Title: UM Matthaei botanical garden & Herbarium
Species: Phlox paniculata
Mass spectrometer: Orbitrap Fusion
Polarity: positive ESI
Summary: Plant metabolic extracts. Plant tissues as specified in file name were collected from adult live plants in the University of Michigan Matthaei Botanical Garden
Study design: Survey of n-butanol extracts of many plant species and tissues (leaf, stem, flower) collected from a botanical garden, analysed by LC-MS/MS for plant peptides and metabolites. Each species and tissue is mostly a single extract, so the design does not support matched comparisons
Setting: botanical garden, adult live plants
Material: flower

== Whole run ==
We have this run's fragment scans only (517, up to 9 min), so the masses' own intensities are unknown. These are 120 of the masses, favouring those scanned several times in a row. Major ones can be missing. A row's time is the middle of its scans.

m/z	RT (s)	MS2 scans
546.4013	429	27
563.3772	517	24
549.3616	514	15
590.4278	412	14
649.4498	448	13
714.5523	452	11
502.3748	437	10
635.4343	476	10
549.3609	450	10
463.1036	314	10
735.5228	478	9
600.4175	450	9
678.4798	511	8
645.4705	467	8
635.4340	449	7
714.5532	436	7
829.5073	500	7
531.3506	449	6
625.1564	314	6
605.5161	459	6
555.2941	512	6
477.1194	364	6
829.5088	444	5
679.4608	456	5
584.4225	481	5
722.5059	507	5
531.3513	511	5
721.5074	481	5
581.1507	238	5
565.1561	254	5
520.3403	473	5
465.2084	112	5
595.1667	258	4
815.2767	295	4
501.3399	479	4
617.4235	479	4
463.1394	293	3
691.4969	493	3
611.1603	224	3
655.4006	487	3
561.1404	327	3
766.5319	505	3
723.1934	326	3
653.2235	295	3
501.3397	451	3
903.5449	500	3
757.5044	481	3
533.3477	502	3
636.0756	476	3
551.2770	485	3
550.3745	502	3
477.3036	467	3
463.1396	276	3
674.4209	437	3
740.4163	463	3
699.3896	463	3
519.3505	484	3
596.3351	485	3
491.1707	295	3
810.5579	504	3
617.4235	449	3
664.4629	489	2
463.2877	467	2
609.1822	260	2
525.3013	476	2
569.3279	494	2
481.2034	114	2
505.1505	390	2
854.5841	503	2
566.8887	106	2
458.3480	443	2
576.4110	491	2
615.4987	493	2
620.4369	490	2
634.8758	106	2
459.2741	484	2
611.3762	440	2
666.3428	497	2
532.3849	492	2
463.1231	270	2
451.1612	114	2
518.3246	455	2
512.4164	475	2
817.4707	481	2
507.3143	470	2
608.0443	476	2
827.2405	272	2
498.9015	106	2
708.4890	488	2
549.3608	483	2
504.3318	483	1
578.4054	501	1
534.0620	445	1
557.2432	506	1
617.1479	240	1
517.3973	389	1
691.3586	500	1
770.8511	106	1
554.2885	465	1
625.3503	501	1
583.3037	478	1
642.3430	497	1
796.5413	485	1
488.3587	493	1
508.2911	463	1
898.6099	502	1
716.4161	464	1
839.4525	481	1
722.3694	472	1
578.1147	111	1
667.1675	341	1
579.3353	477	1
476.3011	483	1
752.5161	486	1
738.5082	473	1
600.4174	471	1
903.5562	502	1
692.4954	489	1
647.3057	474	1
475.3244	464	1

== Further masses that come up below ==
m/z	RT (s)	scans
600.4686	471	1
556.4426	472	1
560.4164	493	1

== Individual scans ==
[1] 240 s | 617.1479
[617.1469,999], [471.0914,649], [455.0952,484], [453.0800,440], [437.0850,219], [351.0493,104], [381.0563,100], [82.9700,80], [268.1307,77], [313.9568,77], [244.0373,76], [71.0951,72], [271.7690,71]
[M+Na]+ of C27H30O15; probably 2''-O-rhamnosylisoorietin, CC1OC(OC2C(c3c(O)cc4oc(-c5ccc(O)c(O)c5)cc(=O)c4c3O)OC(CO)C(O)C2O)C(O)C(O)C1O or a near isomer. Confidence 0.82.
Chance of each structure for C27H30O15 [M+Na]+:
- 2''-O-rhamnosylisoorietin, CC1OC(OC2C(c3c(O)cc4oc(-c5ccc(O)c(O)c5)cc(=O)c4c3O)OC(CO)C(O)C2O)C(O)C(O)C1O 24%
- Orientin 2''-O-rhamnoside, CC1OC(OC2C(c3c(O)cc(O)c4c(=O)cc(-c5ccc(O)c(O)c5)oc34)OC(CO)C(O)C2O)C(O)C(O)C1O 6%
- CC1OC(OC2C(c3c(O)cc(O)c4c(=O)c(O)c(-c5ccc(O)cc5)oc34)OC(CO)C(O)C2O)C(O)C(O)C1O 3%
- not listed 67%
Peak formulas, by exact mass:
- 617.1469: C27H30NaO15+ precursor
- 471.0914: C21H20NaO11+
- 455.0952: C21H20NaO10+
- 453.0800: C21H18NaO10+
- 437.0850: C21H18NaO9+
- 268.1307: C14H20O5+•
- 244.0373: C13H8O5+•

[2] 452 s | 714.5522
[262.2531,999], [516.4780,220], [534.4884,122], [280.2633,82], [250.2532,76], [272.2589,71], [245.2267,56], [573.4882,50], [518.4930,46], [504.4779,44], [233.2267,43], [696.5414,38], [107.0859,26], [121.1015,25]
Tentatively the lipid HexCer 34:2;O3 (C40H75NO9, [M+H]+). Confidence 0.63.
Peak formulas, by exact mass:
- 573.4882: C37H65O4+
- 534.4884: C34H64NO3+
- 518.4930: C34H64NO2+
- 516.4780: C34H62NO2+
- 504.4779: C33H62NO2+
- 280.2633: C18H34NO+
- 272.2589: C16H34NO2+
- 262.2531: C18H32N+
- 250.2532: C17H32N+
- 245.2267: C18H29+
- 233.2267: C17H29+

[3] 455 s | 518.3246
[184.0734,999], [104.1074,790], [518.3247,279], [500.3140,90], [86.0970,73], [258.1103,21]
Fragments are those of a lysophosphatidylcholine. Mass fits LPC 18:3, C26H48NO7P, as [M+H]+.
Peak formulas, by exact mass:
- 518.3247: C26H49NO7P+ precursor
- 500.3140: C26H47NO6P+ loss of H2O
- 184.0734: C5H15NO4P+
- 104.1074: C5H14NO+
- 86.0970: C5H12N+

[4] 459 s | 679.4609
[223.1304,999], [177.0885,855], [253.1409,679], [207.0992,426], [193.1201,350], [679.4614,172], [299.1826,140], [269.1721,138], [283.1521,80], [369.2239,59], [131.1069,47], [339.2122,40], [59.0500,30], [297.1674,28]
Likely PPG (11), CC(O)COC(C)COC(C)COC(C)COC(C)COC(C)COC(C)COC(C)COC(C)COC(C)COC(C)CO (C33H68O12, [M+Na]+). This ion alone may not settle the call. Confidence 0.76.
Peak formulas, by exact mass:
- 679.4614: C33H68NaO12+ precursor
- 299.1826: C14H28NaO5+
- 269.1721: C13H26NaO4+
- 131.1069: C7H15O2+

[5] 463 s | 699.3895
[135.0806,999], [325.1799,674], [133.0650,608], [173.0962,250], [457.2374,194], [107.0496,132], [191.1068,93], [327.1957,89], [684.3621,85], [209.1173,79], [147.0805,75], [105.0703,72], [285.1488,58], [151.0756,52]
[M+H]+ of C43H54O8; a weak lead is CCCCOCC(O)COc1ccc(C(C)(C)c2ccc(OCC(O)COc3ccc(C(C)(C)c4ccc(OCC5CO5)cc4)cc3)cc2)cc1 or something close to it. Confidence 0.52. Class: Benzene and substituted derivatives.
Chance of each structure for C43H54O8 [M+H]+:
- CCCCOCC(O)COc1ccc(C(C)(C)c2ccc(OCC(O)COc3ccc(C(C)(C)c4ccc(OCC5CO5)cc4)cc3)cc2)cc1 40%
- CC(C)COCC(O)COc1ccc(C(C)(C)c2ccc(OCC(O)COc3ccc(C(C)(C)c4ccc(OCC5CO5)cc4)cc3)cc2)cc1 12%
- not listed 48%
Peak formulas, by exact mass:
- 457.2374: C30H33O4+
- 327.1957: C21H27O3+
- 325.1799: C21H25O3+
- 285.1488: C18H21O3+
- 209.1173: C12H17O3+
- 191.1068: C12H15O2+
- 173.0962: C12H13O+
- 151.0756: C9H11O2+
- 147.0805: C10H11O+
- 135.0806: C9H11O+
- 133.0650: C9H9O+
- 107.0496: C7H7O+
- 105.0703: C8H9+

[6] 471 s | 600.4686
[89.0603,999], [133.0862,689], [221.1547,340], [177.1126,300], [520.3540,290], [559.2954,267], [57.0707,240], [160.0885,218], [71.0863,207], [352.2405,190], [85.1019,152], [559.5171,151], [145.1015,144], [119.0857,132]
[M+NH4]+ of C30H62O10; probably Polidocanol, CCCCCCCCCCCCOCCOCCOCCOCCOCCOCCOCCOCCOCCO or a near isomer. Confidence 0.79.
Peak formulas, by exact mass:
- 221.1547: C14H21O2+
- 177.1126: C8H17O4+
- 160.0885: C11H12O+•
- 145.1015: C11H13+
- 133.0862: C6H13O3+
- 119.0857: C9H11+
- 89.0603: C4H9O2+
- 85.1019: C6H13+
- 71.0863: C5H11+
- 57.0707: C4H9+

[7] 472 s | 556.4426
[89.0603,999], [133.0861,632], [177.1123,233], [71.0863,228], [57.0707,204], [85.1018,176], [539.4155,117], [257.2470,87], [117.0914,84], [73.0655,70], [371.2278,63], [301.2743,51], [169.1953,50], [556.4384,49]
[M+NH4]+ of C28H58O9; a weak lead is Octaethylene glycol monododecyl ether, CCCCCCCCCCCCOCCOCCOCCOCCOCCOCCOCCOCCO or something close to it. Confidence 0.57. Class: Organooxygen compounds.
Peak formulas, by exact mass:
- 556.4384: C28H62NO9+ precursor
- 539.4155: C28H59O9+ loss of NH3
- 371.2278: C16H35O9+
- 301.2743: C18H37O3+
- 257.2470: C16H33O2+
- 177.1123: C8H17O4+
- 169.1953: C12H25+
- 133.0861: C6H13O3+
- 117.0914: C6H13O2+
- 89.0603: C4H9O2+
- 85.1018: C6H13+
- 73.0655: C4H9O+
- 71.0863: C5H11+
- 57.0707: C4H9+

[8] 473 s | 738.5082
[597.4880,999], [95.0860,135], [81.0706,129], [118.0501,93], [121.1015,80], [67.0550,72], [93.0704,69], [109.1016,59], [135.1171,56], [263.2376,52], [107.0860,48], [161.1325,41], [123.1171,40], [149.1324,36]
Lipid: PE 36:5 (C41H72NO8P, [M+H]+).
Peak formulas, by exact mass:
- 597.4880: C39H65O4+
- 263.2376: C18H31O+
- 161.1325: C12H17+
- 135.1171: C10H15+
- 121.1015: C9H13+
- 118.0501: C4H8NO3+
- 109.1016: C8H13+
- 107.0860: C8H11+
- 95.0860: C7H11+
- 93.0704: C7H9+
- 81.0706: C6H9+
- 67.0550: C5H7+

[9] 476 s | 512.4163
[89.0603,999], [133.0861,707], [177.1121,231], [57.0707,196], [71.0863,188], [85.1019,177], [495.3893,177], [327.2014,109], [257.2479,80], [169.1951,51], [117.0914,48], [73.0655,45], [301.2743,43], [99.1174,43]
[M+NH4]+ of C26H54O8; a weak lead is Dodecylheptaglycol, CCCCCCCCCCCCOCCOCCOCCOCCOCCOCCOCCO or something close to it. Confidence 0.69. Class: Organooxygen compounds.
Peak formulas, by exact mass:
- 495.3893: C26H55O8+ loss of NH3
- 327.2014: C14H31O8+
- 257.2479: C16H33O2+
- 177.1121: C8H17O4+
- 169.1951: C12H25+
- 133.0861: C6H13O3+
- 117.0914: C6H13O2+
- 99.1174: C7H15+
- 89.0603: C4H9O2+
- 85.1019: C6H13+
- 73.0655: C4H9O+
- 71.0863: C5H11+
- 57.0707: C4H9+

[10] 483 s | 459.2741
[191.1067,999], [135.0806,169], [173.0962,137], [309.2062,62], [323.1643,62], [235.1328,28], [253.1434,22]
Likely CCCCOCCOCC(O)COc1ccc(C(C)(C)c2ccc(OCC3CO3)cc2)cc1 (C27H38O6, [M+H]+). Confidence 0.71. Class: Benzene and substituted derivatives.
Chance of each structure for C27H38O6 [M+H]+:
- CCCCOCCOCC(O)COc1ccc(C(C)(C)c2ccc(OCC3CO3)cc2)cc1 71%
- not listed 29%
Peak formulas, by exact mass:
- 309.2062: C18H29O4+ (*C(C)(C)c1ccc(OCC(O)COCCOCCCC)cc1)
- 191.1067: C12H15O2+ (*C(C)(C)c1ccc(OCC2CO2)cc1)
- 173.0962: C12H13O+
- 135.0806: C9H11O+

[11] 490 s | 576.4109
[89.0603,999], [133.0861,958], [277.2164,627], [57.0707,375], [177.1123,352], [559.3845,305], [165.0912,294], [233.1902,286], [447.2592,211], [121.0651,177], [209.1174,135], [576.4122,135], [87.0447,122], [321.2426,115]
Tentatively Anapoe-X-114, CC(C)(C)CC(C)(C)c1ccc(OCCOCCOCCOCCOCCOCCOCCOCCO)cc1 (C30H54O9, [M+NH4]+). Confidence 0.54.
Chance of each structure for C30H54O9 [M+NH4]+:
- Anapoe-X-114, CC(C)(C)CC(C)(C)c1ccc(OCCOCCOCCOCCOCCOCCOCCOCCO)cc1 54%
- CCCCCCCCc1ccc(OCCOCCOCCOCCOCCOCCOCCOCCO)cc1 11%
- not listed 35%
Peak formulas, by exact mass:
- 576.4122: C30H58NO9+ precursor
- 559.3845: C30H55O9+ loss of NH3
- 447.2592: C22H39O9+
- 277.2164: C18H29O2+
- 233.1902: C16H25O+
- 209.1174: C12H17O3+
- 177.1123: C8H17O4+
- 165.0912: C10H13O2+
- 133.0861: C6H13O3+
- 121.0651: C8H9O+
- 89.0603: C4H9O2+
- 87.0447: C4H7O2+
- 57.0707: C4H9+

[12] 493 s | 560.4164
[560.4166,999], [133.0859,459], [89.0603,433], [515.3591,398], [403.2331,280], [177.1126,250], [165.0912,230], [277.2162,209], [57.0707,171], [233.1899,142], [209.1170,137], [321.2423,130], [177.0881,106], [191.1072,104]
Tentatively CCOCCOCCOCCOCCOCCOCCOCCOc1ccc(C(C)(C)CC(C)(C)C)cc1 (C30H54O8, [M+NH4]+). Confidence 0.53.
Chance of each structure for C30H54O8 [M+NH4]+:
- CCOCCOCCOCCOCCOCCOCCOCCOc1ccc(C(C)(C)CC(C)(C)C)cc1 53%
- not listed 47%
Peak formulas, by exact mass:
- 560.4166: C30H58NO8+ precursor
- 515.3591: C28H51O8+ loss of C2H7N
- 403.2331: C20H35O8+
- 277.2162: C18H29O2+
- 233.1899: C16H25O+
- 209.1170: C12H17O3+
- 191.1072: C12H15O2+
- 165.0912: C10H13O2+
- 57.0707: C4H9+

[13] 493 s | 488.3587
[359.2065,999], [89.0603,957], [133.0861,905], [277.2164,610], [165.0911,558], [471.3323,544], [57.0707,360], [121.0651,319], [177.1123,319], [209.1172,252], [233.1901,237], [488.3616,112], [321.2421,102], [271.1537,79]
Likely CC(C)(C)CC(C)(C)c1ccc(OCCOCCOCCOCCOCCOCCO)cc1 (C26H46O7, [M+NH4]+). Confidence 0.78.
Chance of each structure for C26H46O7 [M+NH4]+:
- CC(C)(C)CC(C)(C)c1ccc(OCCOCCOCCOCCOCCOCCO)cc1 78%
- not listed 22%
Peak formulas, by exact mass:
- 488.3616: C26H50NO7+ precursor
- 471.3323: C26H47O7+ loss of NH3
- 359.2065: C18H31O7+ (*c1ccc(OCCOCCOCCOCCOCCOCCO)cc1)
- 271.1537: C14H23O5+
- 233.1901: C16H25O+ (*CCOc1ccc(C(C)(C)CC(C)(C)C)cc1)
- 209.1172: C12H17O3+
- 165.0911: C10H13O2+
- 121.0651: C8H9O+
- 57.0707: C4H9+ (*C(C)(C)C)

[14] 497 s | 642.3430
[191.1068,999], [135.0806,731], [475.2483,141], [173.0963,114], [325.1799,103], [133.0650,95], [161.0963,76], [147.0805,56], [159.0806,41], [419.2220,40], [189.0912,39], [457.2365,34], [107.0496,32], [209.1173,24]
Likely CC(C)(c1ccc(OCC(O)COc2ccc(C(C)(C)c3ccc(OCC4CO4)cc3)cc2)cc1)c1ccc(OCC2CO2)cc1 (C39H44O7, [M+NH4]+). Confidence 0.70. Class: Benzene and substituted derivatives.
Chance of each structure for C39H44O7 [M+NH4]+:
- CC(C)(c1ccc(OCC(O)COc2ccc(C(C)(C)c3ccc(OCC4CO4)cc3)cc2)cc1)c1ccc(OCC2CO2)cc1 70%
- not listed 30%
Peak formulas, by exact mass:
- 475.2483: C30H35O5+
- 419.2220: C27H31O4+
- 325.1799: C21H25O3+
- 191.1068: C12H15O2+ (*C(C)(C)c1ccc(OCC2CO2)cc1)
- 173.0963: C12H13O+
- 161.0963: C11H13O+
- 159.0806: C11H11O+
- 147.0805: C10H11O+
- 135.0806: C9H11O+
- 133.0650: C9H9O+

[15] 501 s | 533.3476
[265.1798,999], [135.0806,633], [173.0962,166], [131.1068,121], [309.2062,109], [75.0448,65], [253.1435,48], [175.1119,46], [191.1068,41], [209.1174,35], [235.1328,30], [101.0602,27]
Likely CCCCOCCOCC(O)COc1ccc(C(C)(C)c2ccc(OCC(O)COCCCC)cc2)cc1 (C31H48O7, [M+H]+). Confidence 0.74. Class: Benzene and substituted derivatives.
Chance of each structure for C31H48O7 [M+H]+:
- CCCCOCCOCC(O)COc1ccc(C(C)(C)c2ccc(OCC(O)COCCCC)cc2)cc1 74%
- not listed 26%
Peak formulas, by exact mass:
- 309.2062: C18H29O4+ (*C(C)(C)c1ccc(OCC(O)COCCOCCCC)cc1)
- 265.1798: C16H25O3+ (*C(C)(C)c1ccc(OCC(O)COCCCC)cc1)
- 253.1435: C14H21O4+
- 191.1068: C12H15O2+
- 175.1119: C12H15O+
- 173.0962: C12H13O+
- 135.0806: C9H11O+
- 131.1068: C7H15O2+
- 75.0448: C3H7O2+

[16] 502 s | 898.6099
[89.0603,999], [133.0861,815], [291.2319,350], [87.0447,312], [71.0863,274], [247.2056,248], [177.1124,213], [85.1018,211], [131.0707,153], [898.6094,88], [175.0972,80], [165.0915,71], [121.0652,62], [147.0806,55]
[M+NH4]+ of C45H84O16; a weak lead is CCCCCCCCCc1ccc(OCCOCCOCCOCCOCCOCCOCCOCCOCCOCCOCCOCCOCCOCCOCCO)cc1 or something close to it. Confidence 0.52.
Chance of each structure for C45H84O16 [M+NH4]+:
- CCCCCCCCCc1ccc(OCCOCCOCCOCCOCCOCCOCCOCCOCCOCCOCCOCCOCCOCCOCCO)cc1 39%
- CCC(C)CCC(CC)c1ccc(OCCOCCOCCOCCOCCOCCOCCOCCOCCOCCOCCOCCOCCOCCOCCO)cc1 4%
- not listed 57%
Peak formulas, by exact mass:
- 898.6094: C45H88NO16+ precursor
- 291.2319: C19H31O2+
- 247.2056: C17H27O+
- 177.1124: C8H17O4+
- 175.0972: C8H15O4+
- 165.0915: C10H13O2+
- 147.0806: C10H11O+
- 133.0861: C6H13O3+
- 131.0707: C6H11O3+
- 121.0652: C8H9O+
- 89.0603: C4H9O2+
- 87.0447: C4H7O2+
- 85.1018: C6H13+
- 71.0863: C5H11+

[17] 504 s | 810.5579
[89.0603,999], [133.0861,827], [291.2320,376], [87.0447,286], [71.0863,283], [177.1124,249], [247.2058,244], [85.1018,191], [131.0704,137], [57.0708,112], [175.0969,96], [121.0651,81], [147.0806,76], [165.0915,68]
[M+NH4]+ of C41H76O14; a weak lead is CCCCCCCCCc1ccc(OCCOCCOCCOCCOCCOCCOCCOCCOCCOCCOCCOCCOCCO)cc1 or something close to it. Confidence 0.52.
Chance of each structure for C41H76O14 [M+NH4]+:
- CCCCCCCCCc1ccc(OCCOCCOCCOCCOCCOCCOCCOCCOCCOCCOCCOCCOCCO)cc1 23%
- CCCCCCC(C)(C)c1ccc(OCCOCCOCCOCCOCCOCCOCCOCCOCCOCCOCCOCCOCCO)cc1 5%
- CCC(C)CCC(CC)c1ccc(OCCOCCOCCOCCOCCOCCOCCOCCOCCOCCOCCOCCOCCO)cc1 5%
- CCCCCC(C)(CC)c1ccc(OCCOCCOCCOCCOCCOCCOCCOCCOCCOCCOCCOCCOCCO)cc1 3%
- not listed 64%
Peak formulas, by exact mass:
- 291.2320: C19H31O2+
- 247.2058: C17H27O+
- 177.1124: C8H17O4+
- 175.0969: C8H15O4+
- 165.0915: C10H13O2+
- 147.0806: C10H11O+
- 133.0861: C6H13O3+
- 131.0704: C6H11O3+
- 121.0651: C8H9O+
- 89.0603: C4H9O2+
- 87.0447: C4H7O2+
- 85.1018: C6H13+
- 71.0863: C5H11+
- 57.0708: C4H9+

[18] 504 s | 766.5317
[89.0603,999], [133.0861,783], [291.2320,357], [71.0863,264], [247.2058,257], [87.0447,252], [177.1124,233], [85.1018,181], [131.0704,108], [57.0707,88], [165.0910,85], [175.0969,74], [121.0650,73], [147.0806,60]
[M+NH4]+ of C39H72O13; a weak lead is CCCCCCCCCc1ccc(OCCOCCOCCOCCOCCOCCOCCOCCOCCOCCOCCOCCO)cc1 or something close to it. Confidence 0.52.
Chance of each structure for C39H72O13 [M+NH4]+:
- CCCCCCCCCc1ccc(OCCOCCOCCOCCOCCOCCOCCOCCOCCOCCOCCOCCO)cc1 33%
- CCCCCCC(C)(C)c1ccc(OCCOCCOCCOCCOCCOCCOCCOCCOCCOCCOCCOCCO)cc1 4%
- not listed 63%
Peak formulas, by exact mass:
- 291.2320: C19H31O2+
- 247.2058: C17H27O+
- 177.1124: C8H17O4+
- 175.0969: C8H15O4+
- 165.0910: C10H13O2+
- 147.0806: C10H11O+
- 133.0861: C6H13O3+
- 131.0704: C6H11O3+
- 121.0650: C8H9O+
- 89.0603: C4H9O2+
- 87.0447: C4H7O2+
- 85.1018: C6H13+
- 71.0863: C5H11+
- 57.0707: C4H9+

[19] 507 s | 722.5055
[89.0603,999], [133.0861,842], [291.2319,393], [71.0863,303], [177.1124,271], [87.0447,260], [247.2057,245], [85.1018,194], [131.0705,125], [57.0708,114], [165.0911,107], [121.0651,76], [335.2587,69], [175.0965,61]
[M+NH4]+ of C37H68O12; a weak lead is CCCCCCCCCc1ccc(OCCOCCOCCOCCOCCOCCOCCOCCOCCOCCOCCO)cc1 or something close to it. Confidence 0.53. Class: Phenol ethers.
Chance of each structure for C37H68O12 [M+NH4]+:
- CCCCCCCCCc1ccc(OCCOCCOCCOCCOCCOCCOCCOCCOCCOCCOCCO)cc1 37%
- CCCCCCC(C)(C)c1ccc(OCCOCCOCCOCCOCCOCCOCCOCCOCCOCCOCCO)cc1 11%
- CCC(C)CCC(CC)c1ccc(OCCOCCOCCOCCOCCOCCOCCOCCOCCOCCOCCO)cc1 6%
- not listed 46%
Peak formulas, by exact mass:
- 335.2587: C21H35O3+
- 291.2319: C19H31O2+
- 247.2057: C17H27O+
- 177.1124: C8H17O4+
- 175.0965: C8H15O4+
- 165.0911: C10H13O2+
- 133.0861: C6H13O3+
- 131.0705: C6H11O3+
- 121.0651: C8H9O+
- 89.0603: C4H9O2+
- 87.0447: C4H7O2+
- 85.1018: C6H13+
- 71.0863: C5H11+
- 57.0708: C4H9+

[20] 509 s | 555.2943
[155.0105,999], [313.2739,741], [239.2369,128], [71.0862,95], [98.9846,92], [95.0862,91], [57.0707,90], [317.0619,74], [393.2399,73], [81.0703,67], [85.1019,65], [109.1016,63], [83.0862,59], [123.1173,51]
Lipid LPI 16:0 (C25H49O12P, [M+H-H2O]+); chains and positions are not fixed. Confidence 0.91.
Peak formulas, by exact mass:
- 393.2399: C19H38O6P+
- 317.0619: C9H18O10P+
- 313.2739: C19H37O3+
- 239.2369: C16H31O+
- 155.0105: C3H8O5P+
- 123.1173: C9H15+
- 109.1016: C8H13+
- 98.9846: H4O4P+
- 95.0862: C7H11+
- 85.1019: C6H13+
- 83.0862: C6H11+
- 81.0703: C6H9+
- 71.0862: C5H11+
- 57.0707: C4H9+

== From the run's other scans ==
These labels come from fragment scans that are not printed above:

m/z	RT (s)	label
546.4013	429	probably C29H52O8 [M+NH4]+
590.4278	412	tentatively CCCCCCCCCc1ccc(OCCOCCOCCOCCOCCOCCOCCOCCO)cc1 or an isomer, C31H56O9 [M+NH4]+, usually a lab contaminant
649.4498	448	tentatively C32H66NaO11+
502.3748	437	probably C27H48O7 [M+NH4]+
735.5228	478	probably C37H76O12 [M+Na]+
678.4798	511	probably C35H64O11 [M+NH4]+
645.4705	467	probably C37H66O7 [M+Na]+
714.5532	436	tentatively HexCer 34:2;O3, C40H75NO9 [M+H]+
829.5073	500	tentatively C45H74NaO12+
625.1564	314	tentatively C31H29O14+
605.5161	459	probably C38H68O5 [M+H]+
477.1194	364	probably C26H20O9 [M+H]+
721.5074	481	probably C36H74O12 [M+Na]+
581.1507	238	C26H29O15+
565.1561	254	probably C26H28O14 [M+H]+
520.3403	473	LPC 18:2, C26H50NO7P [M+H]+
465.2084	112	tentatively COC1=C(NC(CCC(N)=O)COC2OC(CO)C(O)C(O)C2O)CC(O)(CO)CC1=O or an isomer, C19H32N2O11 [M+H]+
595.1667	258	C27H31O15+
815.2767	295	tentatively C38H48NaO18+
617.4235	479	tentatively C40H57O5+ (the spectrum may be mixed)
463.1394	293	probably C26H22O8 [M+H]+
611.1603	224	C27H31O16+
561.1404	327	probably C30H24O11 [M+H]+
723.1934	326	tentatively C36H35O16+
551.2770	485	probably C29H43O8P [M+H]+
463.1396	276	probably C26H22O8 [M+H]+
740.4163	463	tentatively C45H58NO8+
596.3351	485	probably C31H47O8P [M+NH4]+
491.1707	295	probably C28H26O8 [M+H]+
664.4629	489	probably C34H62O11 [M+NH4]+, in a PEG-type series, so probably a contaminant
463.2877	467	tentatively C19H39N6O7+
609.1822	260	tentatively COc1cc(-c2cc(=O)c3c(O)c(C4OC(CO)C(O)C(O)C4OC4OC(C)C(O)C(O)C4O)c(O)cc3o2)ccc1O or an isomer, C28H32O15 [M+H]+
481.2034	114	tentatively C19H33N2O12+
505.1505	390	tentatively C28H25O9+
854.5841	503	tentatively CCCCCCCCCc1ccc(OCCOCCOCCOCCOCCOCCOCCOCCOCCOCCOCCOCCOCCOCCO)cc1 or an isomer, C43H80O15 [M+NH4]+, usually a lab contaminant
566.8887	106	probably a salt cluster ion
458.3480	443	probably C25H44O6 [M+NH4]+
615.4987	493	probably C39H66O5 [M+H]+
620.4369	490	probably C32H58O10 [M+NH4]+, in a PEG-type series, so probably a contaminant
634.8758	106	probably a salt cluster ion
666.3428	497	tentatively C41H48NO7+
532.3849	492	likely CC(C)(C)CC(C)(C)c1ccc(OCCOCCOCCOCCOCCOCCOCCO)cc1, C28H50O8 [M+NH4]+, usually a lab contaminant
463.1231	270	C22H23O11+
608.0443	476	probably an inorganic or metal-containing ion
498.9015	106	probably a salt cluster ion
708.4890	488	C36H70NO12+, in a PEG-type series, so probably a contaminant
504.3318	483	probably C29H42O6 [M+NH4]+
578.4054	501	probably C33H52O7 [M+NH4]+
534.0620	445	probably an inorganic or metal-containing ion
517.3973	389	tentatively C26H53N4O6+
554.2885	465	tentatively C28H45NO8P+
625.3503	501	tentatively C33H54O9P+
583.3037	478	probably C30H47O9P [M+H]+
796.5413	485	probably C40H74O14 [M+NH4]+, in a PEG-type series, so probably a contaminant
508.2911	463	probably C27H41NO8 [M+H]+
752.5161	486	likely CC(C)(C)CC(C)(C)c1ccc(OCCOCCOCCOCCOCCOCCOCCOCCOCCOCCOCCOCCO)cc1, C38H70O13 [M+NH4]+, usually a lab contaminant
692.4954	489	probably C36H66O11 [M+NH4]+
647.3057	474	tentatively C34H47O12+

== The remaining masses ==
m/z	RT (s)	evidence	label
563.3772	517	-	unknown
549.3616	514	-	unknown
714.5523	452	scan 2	tentatively HexCer 34:2;O3, C40H75NO9 [M+H]+
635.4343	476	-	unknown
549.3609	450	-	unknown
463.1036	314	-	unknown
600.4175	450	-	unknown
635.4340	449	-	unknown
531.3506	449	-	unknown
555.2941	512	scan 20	LPI 16:0, C25H49O12P [M+H-H2O]+
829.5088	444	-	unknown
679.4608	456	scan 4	likely PPG (11), C33H68O12 [M+Na]+, usually a lab contaminant
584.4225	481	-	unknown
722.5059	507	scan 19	tentatively CCCCCCCCCc1ccc(OCCOCCOCCOCCOCCOCCOCCOCCOCCOCCOCCO)cc1 or an isomer, C37H68O12 [M+NH4]+, usually a lab contaminant
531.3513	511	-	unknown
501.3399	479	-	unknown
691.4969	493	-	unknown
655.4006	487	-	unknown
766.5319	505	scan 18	tentatively CCCCCCCCCc1ccc(OCCOCCOCCOCCOCCOCCOCCOCCOCCOCCOCCOCCO)cc1 or an isomer, C39H72O13 [M+NH4]+, usually a lab contaminant
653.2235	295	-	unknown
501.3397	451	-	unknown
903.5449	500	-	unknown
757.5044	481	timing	probably [M+2Na-H]+ of the molecule that gives 735.5228 (C37H76O12)
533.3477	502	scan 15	likely CCCCOCCOCC(O)COc1ccc(C(C)(C)c2ccc(OCC(O)COCCCC)cc2)cc1, C31H48O7 [M+H]+, usually a lab contaminant
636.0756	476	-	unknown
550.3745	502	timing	probably [M+NH4]+ of the molecule that gives 533.3477 (C31H48O7), usually a lab contaminant
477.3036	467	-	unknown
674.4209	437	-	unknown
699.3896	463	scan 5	tentatively CCCCOCC(O)COc1ccc(C(C)(C)c2ccc(OCC(O)COc3ccc(C(C)(C)c4ccc(OCC5CO5)cc4)cc3)cc2)cc1 or an isomer, C43H54O8 [M+H]+
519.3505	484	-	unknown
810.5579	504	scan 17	tentatively CCCCCCCCCc1ccc(OCCOCCOCCOCCOCCOCCOCCOCCOCCOCCOCCOCCOCCO)cc1 or an isomer, C41H76O14 [M+NH4]+, usually a lab contaminant
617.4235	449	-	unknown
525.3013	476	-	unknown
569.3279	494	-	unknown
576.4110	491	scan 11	tentatively Anapoe-X-114, C30H54O9 [M+NH4]+, usually a lab contaminant
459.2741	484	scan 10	likely CCCCOCCOCC(O)COc1ccc(C(C)(C)c2ccc(OCC3CO3)cc2)cc1, C27H38O6 [M+H]+, usually a lab contaminant
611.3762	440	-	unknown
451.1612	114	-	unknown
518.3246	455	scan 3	LPC 18:3, C26H48NO7P [M+H]+
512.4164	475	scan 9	tentatively Dodecylheptaglycol or an isomer, C26H54O8 [M+NH4]+, usually a lab contaminant
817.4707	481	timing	probably [M+K]+ of the molecule that gives 796.5413 (C40H74O14), in a PEG-type series, so probably a contaminant
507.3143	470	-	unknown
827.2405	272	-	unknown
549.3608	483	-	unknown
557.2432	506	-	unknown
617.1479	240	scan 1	likely 2''-O-rhamnosylisoorietin or an isomer, C27H30O15 [M+Na]+
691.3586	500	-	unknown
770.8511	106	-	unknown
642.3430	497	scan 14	likely CC(C)(c1ccc(OCC(O)COc2ccc(C(C)(C)c3ccc(OCC4CO4)cc3)cc2)cc1)c1ccc(OCC2CO2)cc1, C39H44O7 [M+NH4]+, usually a lab contaminant
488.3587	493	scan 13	likely CC(C)(C)CC(C)(C)c1ccc(OCCOCCOCCOCCOCCOCCO)cc1, C26H46O7 [M+NH4]+, usually a lab contaminant
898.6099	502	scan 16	tentatively CCCCCCCCCc1ccc(OCCOCCOCCOCCOCCOCCOCCOCCOCCOCCOCCOCCOCCOCCOCCO)cc1 or an isomer, C45H84O16 [M+NH4]+, usually a lab contaminant
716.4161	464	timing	probably [M+NH4]+ of the molecule that gives 699.3896 (C43H54O8)
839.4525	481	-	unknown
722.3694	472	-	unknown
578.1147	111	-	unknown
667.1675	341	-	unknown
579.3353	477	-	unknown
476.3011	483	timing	probably [M+NH4]+ of the molecule that gives 459.2741 (C27H38O6), usually a lab contaminant
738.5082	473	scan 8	PE 36:5, C41H72NO8P [M+H]+
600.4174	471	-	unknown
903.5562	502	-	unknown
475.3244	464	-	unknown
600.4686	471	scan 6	likely Polidocanol or an isomer, C30H62O10 [M+NH4]+, usually a lab contaminant
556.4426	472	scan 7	tentatively Octaethylene glycol monododecyl ether or an isomer, C28H58O9 [M+NH4]+, usually a lab contaminant
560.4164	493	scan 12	tentatively CCOCCOCCOCCOCCOCCOCCOCCOc1ccc(C(C)(C)CC(C)(C)C)cc1, C30H54O8 [M+NH4]+, usually a lab contaminant

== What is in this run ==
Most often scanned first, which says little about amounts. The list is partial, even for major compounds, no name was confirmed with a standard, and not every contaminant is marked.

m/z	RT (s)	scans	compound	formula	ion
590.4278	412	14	tentatively CCCCCCCCCc1ccc(OCCOCCOCCOCCOCCOCCOCCOCCO)cc1 or an isomer, usually a lab contaminant	C31H56O9	[M+NH4]+
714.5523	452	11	tentatively HexCer 34:2;O3	C40H75NO9	[M+H]+
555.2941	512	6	LPI 16:0	C25H49O12P	[M+H-H2O]+
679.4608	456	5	likely PPG (11), usually a lab contaminant	C33H68O12	[M+Na]+
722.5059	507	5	tentatively CCCCCCCCCc1ccc(OCCOCCOCCOCCOCCOCCOCCOCCOCCOCCOCCO)cc1 or an isomer, usually a lab contaminant	C37H68O12	[M+NH4]+
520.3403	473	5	LPC 18:2	C26H50NO7P	[M+H]+
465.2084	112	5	tentatively COC1=C(NC(CCC(N)=O)COC2OC(CO)C(O)C(O)C2O)CC(O)(CO)CC1=O or an isomer	C19H32N2O11	[M+H]+
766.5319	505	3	tentatively CCCCCCCCCc1ccc(OCCOCCOCCOCCOCCOCCOCCOCCOCCOCCOCCOCCO)cc1 or an isomer, usually a lab contaminant	C39H72O13	[M+NH4]+
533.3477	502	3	likely CCCCOCCOCC(O)COc1ccc(C(C)(C)c2ccc(OCC(O)COCCCC)cc2)cc1, usually a lab contaminant	C31H48O7	[M+H]+
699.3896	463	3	tentatively CCCCOCC(O)COc1ccc(C(C)(C)c2ccc(OCC(O)COc3ccc(C(C)(C)c4ccc(OCC5CO5)cc4)cc3)cc2)cc1 or an isomer	C43H54O8	[M+H]+
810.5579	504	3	tentatively CCCCCCCCCc1ccc(OCCOCCOCCOCCOCCOCCOCCOCCOCCOCCOCCOCCOCCO)cc1 or an isomer, usually a lab contaminant	C41H76O14	[M+NH4]+
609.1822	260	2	tentatively COc1cc(-c2cc(=O)c3c(O)c(C4OC(CO)C(O)C(O)C4OC4OC(C)C(O)C(O)C4O)c(O)cc3o2)ccc1O or an isomer	C28H32O15	[M+H]+
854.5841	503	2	tentatively CCCCCCCCCc1ccc(OCCOCCOCCOCCOCCOCCOCCOCCOCCOCCOCCOCCOCCOCCO)cc1 or an isomer, usually a lab contaminant	C43H80O15	[M+NH4]+
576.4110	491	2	tentatively Anapoe-X-114, usually a lab contaminant	C30H54O9	[M+NH4]+
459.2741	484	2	likely CCCCOCCOCC(O)COc1ccc(C(C)(C)c2ccc(OCC3CO3)cc2)cc1, usually a lab contaminant	C27H38O6	[M+H]+
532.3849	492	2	likely CC(C)(C)CC(C)(C)c1ccc(OCCOCCOCCOCCOCCOCCOCCO)cc1, usually a lab contaminant	C28H50O8	[M+NH4]+
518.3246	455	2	LPC 18:3	C26H48NO7P	[M+H]+
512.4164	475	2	tentatively Dodecylheptaglycol or an isomer, usually a lab contaminant	C26H54O8	[M+NH4]+
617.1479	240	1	likely 2''-O-rhamnosylisoorietin or an isomer	C27H30O15	[M+Na]+
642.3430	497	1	likely CC(C)(c1ccc(OCC(O)COc2ccc(C(C)(C)c3ccc(OCC4CO4)cc3)cc2)cc1)c1ccc(OCC2CO2)cc1, usually a lab contaminant	C39H44O7	[M+NH4]+
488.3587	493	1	likely CC(C)(C)CC(C)(C)c1ccc(OCCOCCOCCOCCOCCOCCO)cc1, usually a lab contaminant	C26H46O7	[M+NH4]+
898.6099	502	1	tentatively CCCCCCCCCc1ccc(OCCOCCOCCOCCOCCOCCOCCOCCOCCOCCOCCOCCOCCOCCOCCO)cc1 or an isomer, usually a lab contaminant	C45H84O16	[M+NH4]+
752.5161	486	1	likely CC(C)(C)CC(C)(C)c1ccc(OCCOCCOCCOCCOCCOCCOCCOCCOCCOCCOCCOCCO)cc1, usually a lab contaminant	C38H70O13	[M+NH4]+
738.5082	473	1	PE 36:5	C41H72NO8P	[M+H]+
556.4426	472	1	tentatively Octaethylene glycol monododecyl ether or an isomer, usually a lab contaminant	C28H58O9	[M+NH4]+
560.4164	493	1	tentatively CCOCCOCCOCCOCCOCCOCCOCCOc1ccc(C(C)(C)CC(C)(C)C)cc1, usually a lab contaminant	C30H54O8	[M+NH4]+
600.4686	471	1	likely Polidocanol or an isomer, usually a lab contaminant	C30H62O10	[M+NH4]+